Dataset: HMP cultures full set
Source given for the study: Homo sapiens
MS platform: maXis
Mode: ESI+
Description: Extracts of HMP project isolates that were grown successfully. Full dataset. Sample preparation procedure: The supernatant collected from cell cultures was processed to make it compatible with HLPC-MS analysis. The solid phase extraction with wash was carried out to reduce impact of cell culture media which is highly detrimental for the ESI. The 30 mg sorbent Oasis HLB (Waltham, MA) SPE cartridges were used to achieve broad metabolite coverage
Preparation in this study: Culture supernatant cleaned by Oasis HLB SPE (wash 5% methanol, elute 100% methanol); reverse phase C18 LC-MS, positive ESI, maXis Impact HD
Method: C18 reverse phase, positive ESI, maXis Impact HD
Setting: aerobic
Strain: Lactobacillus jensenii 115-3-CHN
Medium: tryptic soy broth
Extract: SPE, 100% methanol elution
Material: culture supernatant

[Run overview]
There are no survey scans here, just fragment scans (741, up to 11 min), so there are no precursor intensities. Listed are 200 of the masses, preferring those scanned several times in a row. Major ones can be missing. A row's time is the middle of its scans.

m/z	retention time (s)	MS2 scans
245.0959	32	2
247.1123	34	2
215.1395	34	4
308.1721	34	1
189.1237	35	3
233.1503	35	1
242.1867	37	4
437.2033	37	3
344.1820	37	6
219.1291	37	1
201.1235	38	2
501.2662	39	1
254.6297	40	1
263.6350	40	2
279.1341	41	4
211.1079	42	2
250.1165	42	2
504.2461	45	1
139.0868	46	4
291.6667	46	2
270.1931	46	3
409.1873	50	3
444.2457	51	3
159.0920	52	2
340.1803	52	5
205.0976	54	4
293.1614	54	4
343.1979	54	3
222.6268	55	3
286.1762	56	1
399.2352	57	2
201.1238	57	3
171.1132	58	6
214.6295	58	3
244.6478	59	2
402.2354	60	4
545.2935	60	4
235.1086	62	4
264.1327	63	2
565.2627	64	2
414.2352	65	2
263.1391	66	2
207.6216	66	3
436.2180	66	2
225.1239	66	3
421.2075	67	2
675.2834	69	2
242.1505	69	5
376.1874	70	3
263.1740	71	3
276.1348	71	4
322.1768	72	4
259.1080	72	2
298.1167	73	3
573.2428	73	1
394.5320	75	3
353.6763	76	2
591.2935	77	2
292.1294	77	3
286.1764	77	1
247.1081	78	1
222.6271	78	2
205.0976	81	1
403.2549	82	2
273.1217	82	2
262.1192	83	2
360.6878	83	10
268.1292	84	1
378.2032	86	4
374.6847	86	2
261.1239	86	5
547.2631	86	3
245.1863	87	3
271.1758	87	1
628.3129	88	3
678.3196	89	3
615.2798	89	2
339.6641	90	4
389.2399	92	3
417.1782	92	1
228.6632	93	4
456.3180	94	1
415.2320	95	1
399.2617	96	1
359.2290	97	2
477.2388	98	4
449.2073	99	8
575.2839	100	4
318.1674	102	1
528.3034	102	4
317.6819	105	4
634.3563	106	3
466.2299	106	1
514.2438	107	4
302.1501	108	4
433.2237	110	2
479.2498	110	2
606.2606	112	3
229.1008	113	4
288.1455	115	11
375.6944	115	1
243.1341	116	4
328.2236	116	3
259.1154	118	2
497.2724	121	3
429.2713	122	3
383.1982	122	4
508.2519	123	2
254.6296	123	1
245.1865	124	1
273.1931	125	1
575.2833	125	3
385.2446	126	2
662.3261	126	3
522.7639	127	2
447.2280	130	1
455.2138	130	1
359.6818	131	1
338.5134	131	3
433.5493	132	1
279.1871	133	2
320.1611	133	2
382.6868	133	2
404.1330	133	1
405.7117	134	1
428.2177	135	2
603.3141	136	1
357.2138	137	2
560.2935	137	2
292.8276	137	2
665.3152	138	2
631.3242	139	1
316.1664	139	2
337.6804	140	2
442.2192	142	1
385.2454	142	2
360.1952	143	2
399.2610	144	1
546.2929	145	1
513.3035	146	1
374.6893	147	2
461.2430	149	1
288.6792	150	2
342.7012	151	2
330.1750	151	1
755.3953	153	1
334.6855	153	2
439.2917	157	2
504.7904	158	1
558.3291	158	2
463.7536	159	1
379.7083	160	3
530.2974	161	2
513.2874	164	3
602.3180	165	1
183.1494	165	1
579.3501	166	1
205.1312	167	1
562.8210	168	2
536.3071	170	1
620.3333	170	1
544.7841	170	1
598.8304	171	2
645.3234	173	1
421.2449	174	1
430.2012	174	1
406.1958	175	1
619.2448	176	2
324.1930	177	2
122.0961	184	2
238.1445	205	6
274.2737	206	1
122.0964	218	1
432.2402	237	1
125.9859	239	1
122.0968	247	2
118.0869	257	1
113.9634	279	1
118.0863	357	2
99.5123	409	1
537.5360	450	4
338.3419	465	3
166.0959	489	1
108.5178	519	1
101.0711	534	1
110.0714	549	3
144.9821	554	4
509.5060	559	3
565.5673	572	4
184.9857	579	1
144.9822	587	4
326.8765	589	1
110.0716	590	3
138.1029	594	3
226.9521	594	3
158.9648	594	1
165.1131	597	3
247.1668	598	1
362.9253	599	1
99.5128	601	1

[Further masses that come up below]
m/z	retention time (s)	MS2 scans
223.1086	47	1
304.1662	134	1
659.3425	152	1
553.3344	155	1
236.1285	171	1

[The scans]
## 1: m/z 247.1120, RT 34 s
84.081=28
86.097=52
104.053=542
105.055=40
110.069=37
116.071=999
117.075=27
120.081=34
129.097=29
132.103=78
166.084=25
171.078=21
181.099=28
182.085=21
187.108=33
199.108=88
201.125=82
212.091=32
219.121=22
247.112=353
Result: [M+H]+ of C10H18N2O3S; probably Methionylproline, CSCCC(N)C(=O)N1CCCC1C(=O)O or a near isomer. Confidence 0.76. Class: Carboxylic acids and derivatives.
Fragment ions:
m/z 86.097 C5H12N+
m/z 104.053 C4H10NS+
m/z 116.071 C5H10NO2+
m/z 199.108 C9H15N2O3+ (loss of CH4S)
m/z 247.112 precursor

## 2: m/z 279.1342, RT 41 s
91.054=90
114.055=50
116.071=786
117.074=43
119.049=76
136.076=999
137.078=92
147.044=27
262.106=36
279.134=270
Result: Neutral formula C14H18N2O4 ([M+H]+); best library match tyrosyl-proline, SMILES NC(Cc1ccc(O)cc1)C(=O)N1CCCC1C(=O)O. (Carboxylic acids and derivatives).
Fragment ions:
m/z 91.054 C7H7+ benzyl/tropylium
m/z 114.055 C5H8NO2+ (piece *N1CCCC1C(=O)O)
m/z 116.071 C5H10NO2+ (piece *N1CCCC1C(=O)O)
m/z 119.049 C8H7O+
m/z 136.076 C8H10NO+ tyrosine immonium
m/z 147.044 C9H7O2+
m/z 262.106 C14H16NO4+ (loss of NH3)
m/z 279.134 precursor

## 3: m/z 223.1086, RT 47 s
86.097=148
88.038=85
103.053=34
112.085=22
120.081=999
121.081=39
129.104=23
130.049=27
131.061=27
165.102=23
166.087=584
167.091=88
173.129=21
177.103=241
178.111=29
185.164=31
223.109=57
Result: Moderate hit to Glycyl-L-phenylalanine, NCC(=O)NC(Cc1ccccc1)C(=O)O; C11H14N2O3 as [M+H]+. The formula is firmer than the structure.
Fragment ions:
m/z 103.053 C8H7+
m/z 120.081 C8H10N+
m/z 166.087 C9H12NO2+ (loss of C2H3NO)
m/z 177.103 C10H13N2O+ (loss of CH2O2)
m/z 223.109 precursor

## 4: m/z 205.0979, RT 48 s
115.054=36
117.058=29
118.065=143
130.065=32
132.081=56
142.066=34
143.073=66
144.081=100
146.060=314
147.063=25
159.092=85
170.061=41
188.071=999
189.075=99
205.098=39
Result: C11H12N2O2, seen as [M+H]+. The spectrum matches Tryptophan, NC(Cc1c[nH]c2ccccc12)C(=O)O (MSI level 2). The spectrum does not separate it from O=C(O)CNCc1c[nH]c2ccccc12. Class: Organoheterocyclic compounds > Indoles and derivatives.
Fragment ions:
m/z 115.054 C9H7+ (loss of C2H6N2O2)
m/z 118.065 C8H8N+ (loss of C3H5NO2)
m/z 130.065 C9H8N+ (loss of C2H5NO2)
m/z 132.081 C9H10N+ (loss of C2H3NO2)
m/z 142.066 C10H8N+ (loss of CH5NO2)
m/z 144.081 C10H10N+ (loss of CH3NO2)
m/z 146.060 C9H8NO+ (loss of C2H5NO)
m/z 159.092 C10H11N2+ (loss of CH2O2)
m/z 170.061 C11H8NO+ (loss of H2O + NH3)
m/z 188.071 C11H10NO2+ (loss of NH3)
m/z 205.098 precursor

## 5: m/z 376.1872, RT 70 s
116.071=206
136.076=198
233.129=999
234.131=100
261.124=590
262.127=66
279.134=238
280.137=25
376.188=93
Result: [M+H]+ of C19H25N3O5; probably Pro-Tyr-Pro, O=C(NC(Cc1ccc(O)cc1)C(=O)N1CCCC1C(=O)O)C1CCCN1 or a near isomer. Confidence 0.74.
Fragment ions:
m/z 116.071 C5H10NO2+
m/z 136.076 C8H10NO+
m/z 233.129 C13H17N2O2+
m/z 261.124 C14H17N2O3+
m/z 279.134 C14H19N2O4+ (loss of C5H7NO)
m/z 376.188 precursor

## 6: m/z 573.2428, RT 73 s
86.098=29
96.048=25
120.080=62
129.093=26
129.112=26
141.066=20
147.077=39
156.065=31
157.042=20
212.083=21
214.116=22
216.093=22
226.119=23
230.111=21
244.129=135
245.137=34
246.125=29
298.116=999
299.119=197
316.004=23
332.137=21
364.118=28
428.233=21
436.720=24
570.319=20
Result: [2M+Na]+ of C14H17N3O3; a weak lead is Cyclo(S-Phe-S-Gln), NC(=O)CCC1NC(=O)C(Cc2ccccc2)NC1=O or something close to it. This ion alone may not settle the call. Confidence 0.60.
Fragment ions:
m/z 120.080 C8H10N+

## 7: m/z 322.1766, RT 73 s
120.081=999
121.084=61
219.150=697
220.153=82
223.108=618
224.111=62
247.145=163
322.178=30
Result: [M+H]+ of C16H23N3O4; probably Val-Phe-Gly, CC(C)C(N)C(=O)NC(Cc1ccccc1)C(=O)NCC(=O)O or a near isomer. Confidence 0.79.
Fragment ions:
m/z 120.081 C8H10N+
m/z 219.150 C13H19N2O+
m/z 223.108 C11H15N2O3+ (loss of C5H9NO)
m/z 247.145 C14H19N2O2+ (loss of C2H5NO2)
m/z 322.178 precursor

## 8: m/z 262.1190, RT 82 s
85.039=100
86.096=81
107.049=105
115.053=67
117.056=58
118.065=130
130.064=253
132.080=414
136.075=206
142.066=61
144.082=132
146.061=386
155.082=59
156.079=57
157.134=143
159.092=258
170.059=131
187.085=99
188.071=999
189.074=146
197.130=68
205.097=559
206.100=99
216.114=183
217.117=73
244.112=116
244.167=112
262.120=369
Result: [M+H]+ of C13H15N3O3; a weak lead is Glycyl-tryptophan, NCC(=O)NC(Cc1c[nH]c2ccccc12)C(=O)O or something close to it. Confidence 0.66.
Fragment ions:
m/z 85.039 C3H5N2O+
m/z 86.096 C5H12N+
m/z 107.049 C7H7O+
m/z 115.053 C9H7+
m/z 118.065 C8H8N+
m/z 130.064 C9H8N+
m/z 132.080 C9H10N+
m/z 136.075 C8H10NO+
m/z 156.079 C11H10N+
m/z 159.092 C10H11N2+
m/z 170.059 C11H8NO+ (loss of C2H8N2O2)
m/z 187.085 C11H11N2O+ (loss of C2H5NO2)
m/z 188.071 C11H10NO2+ (loss of C2H6N2O)
m/z 205.097 C11H13N2O2+ (loss of C2H3NO)
m/z 216.114 C12H14N3O+ (loss of CH2O2)
m/z 262.120 precursor

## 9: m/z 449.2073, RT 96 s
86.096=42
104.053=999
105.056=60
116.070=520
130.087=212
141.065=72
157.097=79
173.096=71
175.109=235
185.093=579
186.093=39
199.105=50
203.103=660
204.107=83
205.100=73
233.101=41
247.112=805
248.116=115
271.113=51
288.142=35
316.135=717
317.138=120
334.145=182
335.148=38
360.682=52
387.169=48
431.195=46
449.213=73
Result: [M+H]+ of C18H32N4O7S; probably CSCCC(NC(=O)C(NC(=O)C(N)C(C)O)C(C)O)C(=O)N1CCCC1C(=O)O or a near isomer. Confidence 0.78. Class: Carboxylic acids and derivatives.
Fragment ions:
m/z 86.096 C5H12N+
m/z 104.053 C4H10NS+
m/z 116.070 C5H10NO2+
m/z 130.087 C6H12NO2+
m/z 141.065 C6H9N2O2+
m/z 157.097 C7H13N2O2+
m/z 173.096 C12H13O+
m/z 175.109 C10H13N3+•
m/z 185.093 C11H11N3+•
m/z 203.103 C8H15N2O4+
m/z 247.112 C10H19N2O3S+
m/z 387.169 C16H27N4O5S+ (loss of C2H6O2)
m/z 431.195 C18H31N4O6S+ (loss of H2O)

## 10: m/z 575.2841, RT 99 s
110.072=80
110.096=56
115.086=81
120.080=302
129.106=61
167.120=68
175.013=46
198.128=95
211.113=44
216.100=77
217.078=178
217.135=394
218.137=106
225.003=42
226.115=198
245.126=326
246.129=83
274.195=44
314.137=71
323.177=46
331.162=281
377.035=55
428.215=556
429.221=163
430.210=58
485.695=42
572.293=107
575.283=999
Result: [M+H]+ of C27H38N6O8; probably NC(=O)CCC(NC(=O)C1CCCN1C(=O)C1CCCN1C(=O)C(N)Cc1ccccc1)C(=O)NC(CO)C(=O)O or a near isomer. Confidence 0.73.
Fragment ions:
m/z 110.072 C5H8N3+
m/z 110.096 C7H12N+
m/z 115.086 C5H11N2O+
m/z 120.080 C8H10N+
m/z 198.128 C14H16N+
m/z 217.135 C13H17N2O+
m/z 225.003 C9H5O7+
m/z 575.283 precursor

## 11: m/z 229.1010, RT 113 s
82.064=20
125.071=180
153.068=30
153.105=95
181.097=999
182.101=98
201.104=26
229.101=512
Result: [M+H]+ of C10H16N2O2S; a weak lead is cyclo(methionylpropyl), CSCCC1NC(=O)C2CCCN2C1=O or something close to it. Confidence 0.59.
Fragment ions:
m/z 125.071 C6H9N2O+
m/z 181.097 C9H13N2O2+ (loss of CH4S)
m/z 229.101 precursor

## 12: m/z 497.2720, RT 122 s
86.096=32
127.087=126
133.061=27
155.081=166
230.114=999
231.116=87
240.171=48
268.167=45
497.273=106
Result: [M+H]+ of C22H36N6O7; a weak lead is CCC(C)C(NC(=O)C1CCCN1C(=O)CN)C(=O)N1CCCC1C(=O)NC(CC(N)=O)C(=O)O or something close to it. Confidence 0.52. Class: Polypeptides.
Fragment ions:
m/z 127.087 C6H11N2O+
m/z 155.081 C7H11N2O2+
m/z 230.114 C9H16N3O4+
m/z 497.273 precursor

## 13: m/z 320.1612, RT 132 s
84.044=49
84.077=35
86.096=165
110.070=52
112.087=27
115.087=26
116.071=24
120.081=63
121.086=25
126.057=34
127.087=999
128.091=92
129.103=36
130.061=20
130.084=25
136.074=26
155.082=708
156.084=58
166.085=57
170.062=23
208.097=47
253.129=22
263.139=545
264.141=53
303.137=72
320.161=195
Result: [M+H]+ of C16H21N3O4; probably Gly-Pro-Phe, NCC(=O)N1CCCC1C(=O)NC(Cc1ccccc1)C(=O)O or a near isomer. Confidence 0.72. Class: Polypeptides.
Fragment ions:
m/z 84.044 C4H6NO+
m/z 86.096 C5H12N+
m/z 110.070 C5H8N3+
m/z 120.081 C8H10N+
m/z 127.087 C6H11N2O+
m/z 155.082 C7H11N2O2+
m/z 166.085 C9H12NO2+
m/z 208.097 C11H14NO3+
m/z 263.139 C14H19N2O3+ (loss of C2H3NO)
m/z 320.161 precursor

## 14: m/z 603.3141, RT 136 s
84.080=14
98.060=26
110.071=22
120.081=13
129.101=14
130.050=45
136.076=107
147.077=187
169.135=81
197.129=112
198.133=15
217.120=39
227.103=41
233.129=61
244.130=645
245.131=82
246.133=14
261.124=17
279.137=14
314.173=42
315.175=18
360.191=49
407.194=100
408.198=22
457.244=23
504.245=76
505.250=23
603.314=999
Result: [M+H]+ of C29H42N6O8; probably CC(C)C(N)C(=O)N1CCCC1C(=O)NC(Cc1ccc(O)cc1)C(=O)N1CCCC1C(=O)NC(CCC(N)=O)C(=O)O or a near isomer. Confidence 0.76. Class: Polypeptides.
Fragment ions:
m/z 98.060 C5H8NO+
m/z 130.050 C5H8NO3+
m/z 136.076 C8H10NO+
m/z 147.077 C5H11N2O3+
m/z 197.129 C10H17N2O2+
m/z 217.120 C10H13N6+
m/z 233.129 C13H17N2O2+
m/z 244.130 C10H18N3O4+
m/z 360.191 C19H26N3O4+
m/z 504.245 C24H34N5O7+ (loss of C5H9NO)
m/z 603.314 precursor

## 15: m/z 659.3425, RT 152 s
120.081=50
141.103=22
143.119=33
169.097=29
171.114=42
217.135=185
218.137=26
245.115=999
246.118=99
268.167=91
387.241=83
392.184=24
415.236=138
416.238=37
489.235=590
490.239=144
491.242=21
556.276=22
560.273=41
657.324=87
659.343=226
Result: [M+H]+ of C32H46N6O9; probably CC(NC(=O)C(N)C(C)C)C(=O)N1CCCC1C(=O)NC(Cc1ccccc1)C(=O)N1CCCC1C(=O)NC(CCC(=O)O)C(=O)O or a near isomer. Confidence 0.79. Class: Carboxylic acids and derivatives.
Fragment ions:
m/z 120.081 C8H10N+
m/z 217.135 C13H17N2O+
m/z 659.343 precursor

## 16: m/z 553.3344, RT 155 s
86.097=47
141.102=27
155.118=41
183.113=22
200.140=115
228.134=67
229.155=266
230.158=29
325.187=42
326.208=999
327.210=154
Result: [M+H]+ of C26H44N6O7; a weak lead is CCC(C)C(NC(=O)C(N)CC(N)=O)C(=O)N1CCCC1C(=O)N1CCCC1C(=O)NC(CC(C)C)C(=O)O or something close to it. Confidence 0.52. Class: Polypeptides.
Fragment ions:
m/z 86.097 C5H12N+
m/z 155.118 C8H15N2O+
m/z 200.140 C9H18N3O2+
m/z 228.134 C10H18N3O3+
m/z 229.155 C11H21N2O3+
m/z 325.187 C15H25N4O4+
m/z 326.208 C16H28N3O4+

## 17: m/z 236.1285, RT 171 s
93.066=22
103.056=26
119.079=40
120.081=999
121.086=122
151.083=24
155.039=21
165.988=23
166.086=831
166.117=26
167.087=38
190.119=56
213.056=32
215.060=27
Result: [M+H]+, C13H17NO3, CCCC(=O)NC(Cc1ccccc1)C(=O)O, Phe-C4:0 [level 2].
Fragment ions:
m/z 120.081 C8H10N+ phenylalanine immonium
m/z 166.086 C9H12NO2+ (piece *NC(Cc1ccccc1)C(=O)O)

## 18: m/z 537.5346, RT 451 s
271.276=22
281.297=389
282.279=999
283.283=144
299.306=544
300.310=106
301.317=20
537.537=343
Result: [M+H]+ of C34H68N2O2; a weak lead is N-[2-(hexadecanoylamino)ethyl]hexadecanamide, CCCCCCCCCCCCCCCC(=O)NCCNC(=O)CCCCCCCCCCCCCCC or something close to it. Confidence 0.68. Class: Fatty Acyls.
Fragment ions:
m/z 282.279 C18H36NO+
m/z 299.306 C18H39N2O+
m/z 537.537 precursor

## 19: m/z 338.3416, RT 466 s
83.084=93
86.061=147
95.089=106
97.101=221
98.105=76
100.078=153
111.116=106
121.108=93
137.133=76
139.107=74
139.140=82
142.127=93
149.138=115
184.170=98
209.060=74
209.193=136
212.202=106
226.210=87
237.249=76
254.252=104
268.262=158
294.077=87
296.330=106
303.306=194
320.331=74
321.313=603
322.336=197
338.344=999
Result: Likely the lipid FA 22:1 amide (C22H43NO, [M+H]+).

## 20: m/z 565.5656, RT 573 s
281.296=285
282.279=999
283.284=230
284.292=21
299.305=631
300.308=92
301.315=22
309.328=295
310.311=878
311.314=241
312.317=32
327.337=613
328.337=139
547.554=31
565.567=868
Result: [M+H]+ of C36H72N2O2; probably N-[2-(hexadecanoylamino)ethyl]octadecanamide, CCCCCCCCCCCCCCCCCC(=O)NCCNC(=O)CCCCCCCCCCCCCCC or a near isomer. Confidence 0.73. Class: Fatty Acyls.
Fragment ions:
m/z 281.296 C18H37N2+
m/z 282.279 C18H36NO+
m/z 299.305 C18H39N2O+
m/z 309.328 C20H41N2+
m/z 310.311 C20H40NO+
m/z 327.337 C20H43N2O+
m/z 565.567 precursor

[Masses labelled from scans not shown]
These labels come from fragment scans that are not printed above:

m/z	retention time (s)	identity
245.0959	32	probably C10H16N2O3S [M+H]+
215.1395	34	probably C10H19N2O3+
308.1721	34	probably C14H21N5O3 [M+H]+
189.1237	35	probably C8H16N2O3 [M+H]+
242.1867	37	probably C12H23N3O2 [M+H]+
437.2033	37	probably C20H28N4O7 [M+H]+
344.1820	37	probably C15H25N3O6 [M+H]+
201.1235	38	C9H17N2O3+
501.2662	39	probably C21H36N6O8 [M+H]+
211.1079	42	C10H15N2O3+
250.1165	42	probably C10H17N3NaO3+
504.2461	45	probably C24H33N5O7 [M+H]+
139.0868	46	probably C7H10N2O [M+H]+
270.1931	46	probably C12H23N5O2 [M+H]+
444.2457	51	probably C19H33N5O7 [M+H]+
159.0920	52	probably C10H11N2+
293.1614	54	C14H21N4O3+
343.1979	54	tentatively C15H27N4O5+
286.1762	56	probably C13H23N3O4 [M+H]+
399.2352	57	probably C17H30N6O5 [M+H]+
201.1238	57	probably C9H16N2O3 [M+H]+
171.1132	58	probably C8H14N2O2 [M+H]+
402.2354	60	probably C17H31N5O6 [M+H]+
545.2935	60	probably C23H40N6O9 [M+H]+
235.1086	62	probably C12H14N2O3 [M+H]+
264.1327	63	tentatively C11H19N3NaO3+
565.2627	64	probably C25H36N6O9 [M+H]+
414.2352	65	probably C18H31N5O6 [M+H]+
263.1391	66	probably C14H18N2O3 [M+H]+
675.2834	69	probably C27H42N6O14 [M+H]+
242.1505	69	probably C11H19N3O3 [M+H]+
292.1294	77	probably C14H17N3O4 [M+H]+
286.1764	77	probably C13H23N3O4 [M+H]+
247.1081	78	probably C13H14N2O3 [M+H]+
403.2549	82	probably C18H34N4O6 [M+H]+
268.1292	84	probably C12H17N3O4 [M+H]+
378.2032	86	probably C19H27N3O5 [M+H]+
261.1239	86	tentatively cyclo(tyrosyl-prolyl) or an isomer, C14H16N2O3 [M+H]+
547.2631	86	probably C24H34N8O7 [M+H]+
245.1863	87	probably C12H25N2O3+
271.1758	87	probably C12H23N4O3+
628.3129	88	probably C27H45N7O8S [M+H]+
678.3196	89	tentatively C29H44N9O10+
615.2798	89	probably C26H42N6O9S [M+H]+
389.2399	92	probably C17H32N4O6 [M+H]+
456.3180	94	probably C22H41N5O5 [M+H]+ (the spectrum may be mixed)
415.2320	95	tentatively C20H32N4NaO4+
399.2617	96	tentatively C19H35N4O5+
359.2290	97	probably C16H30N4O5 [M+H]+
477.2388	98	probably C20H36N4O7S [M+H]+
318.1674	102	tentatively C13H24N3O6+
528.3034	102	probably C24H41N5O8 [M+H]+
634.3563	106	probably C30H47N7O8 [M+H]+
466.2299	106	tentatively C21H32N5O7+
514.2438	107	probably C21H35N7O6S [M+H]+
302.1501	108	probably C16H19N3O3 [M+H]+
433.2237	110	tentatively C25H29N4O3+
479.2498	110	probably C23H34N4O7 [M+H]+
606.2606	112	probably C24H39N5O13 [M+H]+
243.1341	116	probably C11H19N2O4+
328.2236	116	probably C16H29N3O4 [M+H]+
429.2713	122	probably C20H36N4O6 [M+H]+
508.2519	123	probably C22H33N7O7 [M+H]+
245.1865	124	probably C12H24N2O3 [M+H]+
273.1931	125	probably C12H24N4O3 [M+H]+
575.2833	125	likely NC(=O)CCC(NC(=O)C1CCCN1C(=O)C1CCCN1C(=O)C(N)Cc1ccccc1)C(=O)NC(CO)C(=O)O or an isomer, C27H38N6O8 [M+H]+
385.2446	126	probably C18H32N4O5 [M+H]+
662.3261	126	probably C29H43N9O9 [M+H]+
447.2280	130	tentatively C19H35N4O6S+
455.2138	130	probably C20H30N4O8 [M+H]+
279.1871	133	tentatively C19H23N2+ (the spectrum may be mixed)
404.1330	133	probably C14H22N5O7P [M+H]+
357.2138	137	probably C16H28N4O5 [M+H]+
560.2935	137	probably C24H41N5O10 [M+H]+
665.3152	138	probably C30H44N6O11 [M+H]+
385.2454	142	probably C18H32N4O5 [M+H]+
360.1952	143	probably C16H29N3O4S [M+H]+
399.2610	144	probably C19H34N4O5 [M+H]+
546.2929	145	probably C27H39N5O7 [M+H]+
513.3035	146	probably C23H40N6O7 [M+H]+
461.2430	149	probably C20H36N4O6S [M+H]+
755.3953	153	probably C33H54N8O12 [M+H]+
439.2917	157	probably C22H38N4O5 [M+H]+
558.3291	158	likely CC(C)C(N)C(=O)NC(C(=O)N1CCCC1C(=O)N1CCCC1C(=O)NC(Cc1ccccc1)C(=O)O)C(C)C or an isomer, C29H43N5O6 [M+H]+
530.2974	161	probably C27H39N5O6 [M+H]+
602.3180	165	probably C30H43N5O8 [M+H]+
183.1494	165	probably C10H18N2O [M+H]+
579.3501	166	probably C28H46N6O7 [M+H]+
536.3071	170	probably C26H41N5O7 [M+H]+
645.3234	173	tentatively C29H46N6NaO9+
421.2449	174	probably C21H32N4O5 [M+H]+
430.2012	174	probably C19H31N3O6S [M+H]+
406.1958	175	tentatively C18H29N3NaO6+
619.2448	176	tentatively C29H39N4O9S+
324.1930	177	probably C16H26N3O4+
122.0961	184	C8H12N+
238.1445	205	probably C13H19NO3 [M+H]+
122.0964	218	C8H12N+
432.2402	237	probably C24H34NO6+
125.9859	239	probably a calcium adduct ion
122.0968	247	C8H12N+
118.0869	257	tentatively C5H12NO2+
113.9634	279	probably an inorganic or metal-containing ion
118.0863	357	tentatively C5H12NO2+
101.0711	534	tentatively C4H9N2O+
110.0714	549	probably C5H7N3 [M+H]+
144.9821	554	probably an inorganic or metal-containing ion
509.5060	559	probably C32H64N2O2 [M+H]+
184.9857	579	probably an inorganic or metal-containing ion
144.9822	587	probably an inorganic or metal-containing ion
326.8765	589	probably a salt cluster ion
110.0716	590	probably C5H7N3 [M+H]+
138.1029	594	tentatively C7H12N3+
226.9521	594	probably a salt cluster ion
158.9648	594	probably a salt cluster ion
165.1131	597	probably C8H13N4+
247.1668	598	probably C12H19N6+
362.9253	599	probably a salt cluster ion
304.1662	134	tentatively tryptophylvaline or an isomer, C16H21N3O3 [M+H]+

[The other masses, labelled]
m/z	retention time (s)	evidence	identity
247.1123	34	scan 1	likely Methionylproline or an isomer, C10H18N2O3S [M+H]+
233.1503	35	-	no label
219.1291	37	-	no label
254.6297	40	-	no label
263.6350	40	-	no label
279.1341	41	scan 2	putatively tyrosyl-proline, C14H18N2O4 [M+H]+
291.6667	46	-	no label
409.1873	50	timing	probably [2M+H]+ of the molecule that gives 205.0976 (putatively Tryptophan or an isomer)
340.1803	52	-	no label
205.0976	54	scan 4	putatively Tryptophan or an isomer, C11H12N2O2 [M+H]+
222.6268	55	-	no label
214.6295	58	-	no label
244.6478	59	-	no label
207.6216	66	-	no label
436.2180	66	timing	probably [M+Na]+ of the molecule that gives 414.2352 (C18H31N5O6)
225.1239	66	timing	probably [M+H-NH3]+ of the molecule that gives 242.1505 (C11H19N3O3)
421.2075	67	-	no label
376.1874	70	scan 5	likely Pro-Tyr-Pro or an isomer, C19H25N3O5 [M+H]+
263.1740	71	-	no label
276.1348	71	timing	probably [M+H]+ of the molecule that gives 573.2428 (tentatively Cyclo(S-Phe-S-Gln) or an isomer)
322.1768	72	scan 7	likely Val-Phe-Gly or an isomer, C16H23N3O4 [M+H]+
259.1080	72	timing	probably [M+H-NH3]+ of the molecule that gives 573.2428 (tentatively Cyclo(S-Phe-S-Gln) or an isomer)
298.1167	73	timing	probably [M+Na]+ of the molecule that gives 573.2428 (tentatively Cyclo(S-Phe-S-Gln) or an isomer)
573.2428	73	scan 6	tentatively Cyclo(S-Phe-S-Gln) or an isomer, C14H17N3O3 [2M+Na]+
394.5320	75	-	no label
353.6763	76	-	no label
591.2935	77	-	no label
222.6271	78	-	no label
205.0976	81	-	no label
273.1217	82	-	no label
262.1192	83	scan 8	tentatively Glycyl-tryptophan or an isomer, C13H15N3O3 [M+H]+
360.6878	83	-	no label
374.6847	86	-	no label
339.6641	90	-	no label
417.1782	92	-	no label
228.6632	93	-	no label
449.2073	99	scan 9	likely CSCCC(NC(=O)C(NC(=O)C(N)C(C)O)C(C)O)C(=O)N1CCCC1C(=O)O or an isomer, C18H32N4O7S [M+H]+
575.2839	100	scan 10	likely NC(=O)CCC(NC(=O)C1CCCN1C(=O)C1CCCN1C(=O)C(N)Cc1ccccc1)C(=O)NC(CO)C(=O)O or an isomer, C27H38N6O8 [M+H]+
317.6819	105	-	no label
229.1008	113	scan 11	tentatively cyclo(methionylpropyl) or an isomer, C10H16N2O2S [M+H]+
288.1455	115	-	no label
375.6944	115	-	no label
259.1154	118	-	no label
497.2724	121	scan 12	tentatively CCC(C)C(NC(=O)C1CCCN1C(=O)CN)C(=O)N1CCCC1C(=O)NC(CC(N)=O)C(=O)O or an isomer, C22H36N6O7 [M+H]+
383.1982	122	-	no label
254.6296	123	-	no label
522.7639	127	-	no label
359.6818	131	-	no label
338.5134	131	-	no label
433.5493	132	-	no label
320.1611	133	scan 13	likely Gly-Pro-Phe or an isomer, C16H21N3O4 [M+H]+
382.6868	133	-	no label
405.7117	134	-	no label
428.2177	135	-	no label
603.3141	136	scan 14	likely CC(C)C(N)C(=O)N1CCCC1C(=O)NC(Cc1ccc(O)cc1)C(=O)N1CCCC1C(=O)NC(CCC(N)=O)C(=O)O or an isomer, C29H42N6O8 [M+H]+
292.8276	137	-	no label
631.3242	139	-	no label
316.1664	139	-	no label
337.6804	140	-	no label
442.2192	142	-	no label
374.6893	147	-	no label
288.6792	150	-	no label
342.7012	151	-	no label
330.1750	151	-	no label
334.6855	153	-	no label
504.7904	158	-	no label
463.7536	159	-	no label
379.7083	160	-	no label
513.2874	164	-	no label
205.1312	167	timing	probably [M+Na]+ of the molecule that gives 183.1494 (C10H18N2O)
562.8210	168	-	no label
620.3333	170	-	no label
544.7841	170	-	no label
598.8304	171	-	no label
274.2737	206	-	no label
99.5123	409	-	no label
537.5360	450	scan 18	tentatively N-[2-(hexadecanoylamino)ethyl]hexadecanamide or an isomer, C34H68N2O2 [M+H]+, usually a lab contaminant
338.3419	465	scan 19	likely FA 22:1 amide, C22H43NO [M+H]+, usually a lab contaminant
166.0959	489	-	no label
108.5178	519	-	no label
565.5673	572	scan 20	likely N-[2-(hexadecanoylamino)ethyl]octadecanamide or an isomer, C36H72N2O2 [M+H]+, usually a lab contaminant
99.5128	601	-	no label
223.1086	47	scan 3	tentatively Glycyl-L-phenylalanine or an isomer, C11H14N2O3 [M+H]+
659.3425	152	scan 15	likely CC(NC(=O)C(N)C(C)C)C(=O)N1CCCC1C(=O)NC(Cc1ccccc1)C(=O)N1CCCC1C(=O)NC(CCC(=O)O)C(=O)O or an isomer, C32H46N6O9 [M+H]+
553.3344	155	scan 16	tentatively CCC(C)C(NC(=O)C(N)CC(N)=O)C(=O)N1CCCC1C(=O)N1CCCC1C(=O)NC(CC(C)C)C(=O)O or an isomer, C26H44N6O7 [M+H]+
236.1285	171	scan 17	putatively Phe-C4:0, C13H17NO3 [M+H]+

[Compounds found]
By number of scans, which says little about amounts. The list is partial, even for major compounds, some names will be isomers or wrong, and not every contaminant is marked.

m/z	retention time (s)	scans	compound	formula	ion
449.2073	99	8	likely CSCCC(NC(=O)C(NC(=O)C(N)C(C)O)C(C)O)C(=O)N1CCCC1C(=O)O or an isomer	C18H32N4O7S	[M+H]+
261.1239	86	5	tentatively cyclo(tyrosyl-prolyl) or an isomer	C14H16N2O3	[M+H]+
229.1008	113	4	tentatively cyclo(methionylpropyl) or an isomer	C10H16N2O2S	[M+H]+
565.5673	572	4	likely N-[2-(hexadecanoylamino)ethyl]octadecanamide or an isomer, usually a lab contaminant	C36H72N2O2	[M+H]+
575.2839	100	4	likely NC(=O)CCC(NC(=O)C1CCCN1C(=O)C1CCCN1C(=O)C(N)Cc1ccccc1)C(=O)NC(CO)C(=O)O or an isomer	C27H38N6O8	[M+H]+
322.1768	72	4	likely Val-Phe-Gly or an isomer	C16H23N3O4	[M+H]+
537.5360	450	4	tentatively N-[2-(hexadecanoylamino)ethyl]hexadecanamide or an isomer, usually a lab contaminant	C34H68N2O2	[M+H]+
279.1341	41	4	putatively tyrosyl-proline	C14H18N2O4	[M+H]+
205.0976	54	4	putatively Tryptophan or an isomer	C11H12N2O2	[M+H]+
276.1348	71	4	tentatively Cyclo(S-Phe-S-Gln) or an isomer	C14H17N3O3	probably [M+H]+
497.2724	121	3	tentatively CCC(C)C(NC(=O)C1CCCN1C(=O)CN)C(=O)N1CCCC1C(=O)NC(CC(N)=O)C(=O)O or an isomer	C22H36N6O7	[M+H]+
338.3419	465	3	likely FA 22:1 amide, usually a lab contaminant	C22H43NO	[M+H]+
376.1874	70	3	likely Pro-Tyr-Pro or an isomer	C19H25N3O5	[M+H]+
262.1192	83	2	tentatively Glycyl-tryptophan or an isomer	C13H15N3O3	[M+H]+
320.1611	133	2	likely Gly-Pro-Phe or an isomer	C16H21N3O4	[M+H]+
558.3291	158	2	likely CC(C)C(N)C(=O)NC(C(=O)N1CCCC1C(=O)N1CCCC1C(=O)NC(Cc1ccccc1)C(=O)O)C(C)C or an isomer	C29H43N5O6	[M+H]+
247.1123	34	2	likely Methionylproline or an isomer	C10H18N2O3S	[M+H]+
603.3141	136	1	likely CC(C)C(N)C(=O)N1CCCC1C(=O)NC(Cc1ccc(O)cc1)C(=O)N1CCCC1C(=O)NC(CCC(N)=O)C(=O)O or an isomer	C29H42N6O8	[M+H]+
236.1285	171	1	putatively Phe-C4:0	C13H17NO3	[M+H]+
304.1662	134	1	tentatively tryptophylvaline or an isomer	C16H21N3O3	[M+H]+
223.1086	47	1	tentatively Glycyl-L-phenylalanine or an isomer	C11H14N2O3	[M+H]+
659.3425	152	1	likely CC(NC(=O)C(N)C(C)C)C(=O)N1CCCC1C(=O)NC(Cc1ccccc1)C(=O)N1CCCC1C(=O)NC(CCC(=O)O)C(=O)O or an isomer	C32H46N6O9	[M+H]+
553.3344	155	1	tentatively CCC(C)C(NC(=O)C(N)CC(N)=O)C(=O)N1CCCC1C(=O)N1CCCC1C(=O)NC(CC(C)C)C(=O)O or an isomer	C26H44N6O7	[M+H]+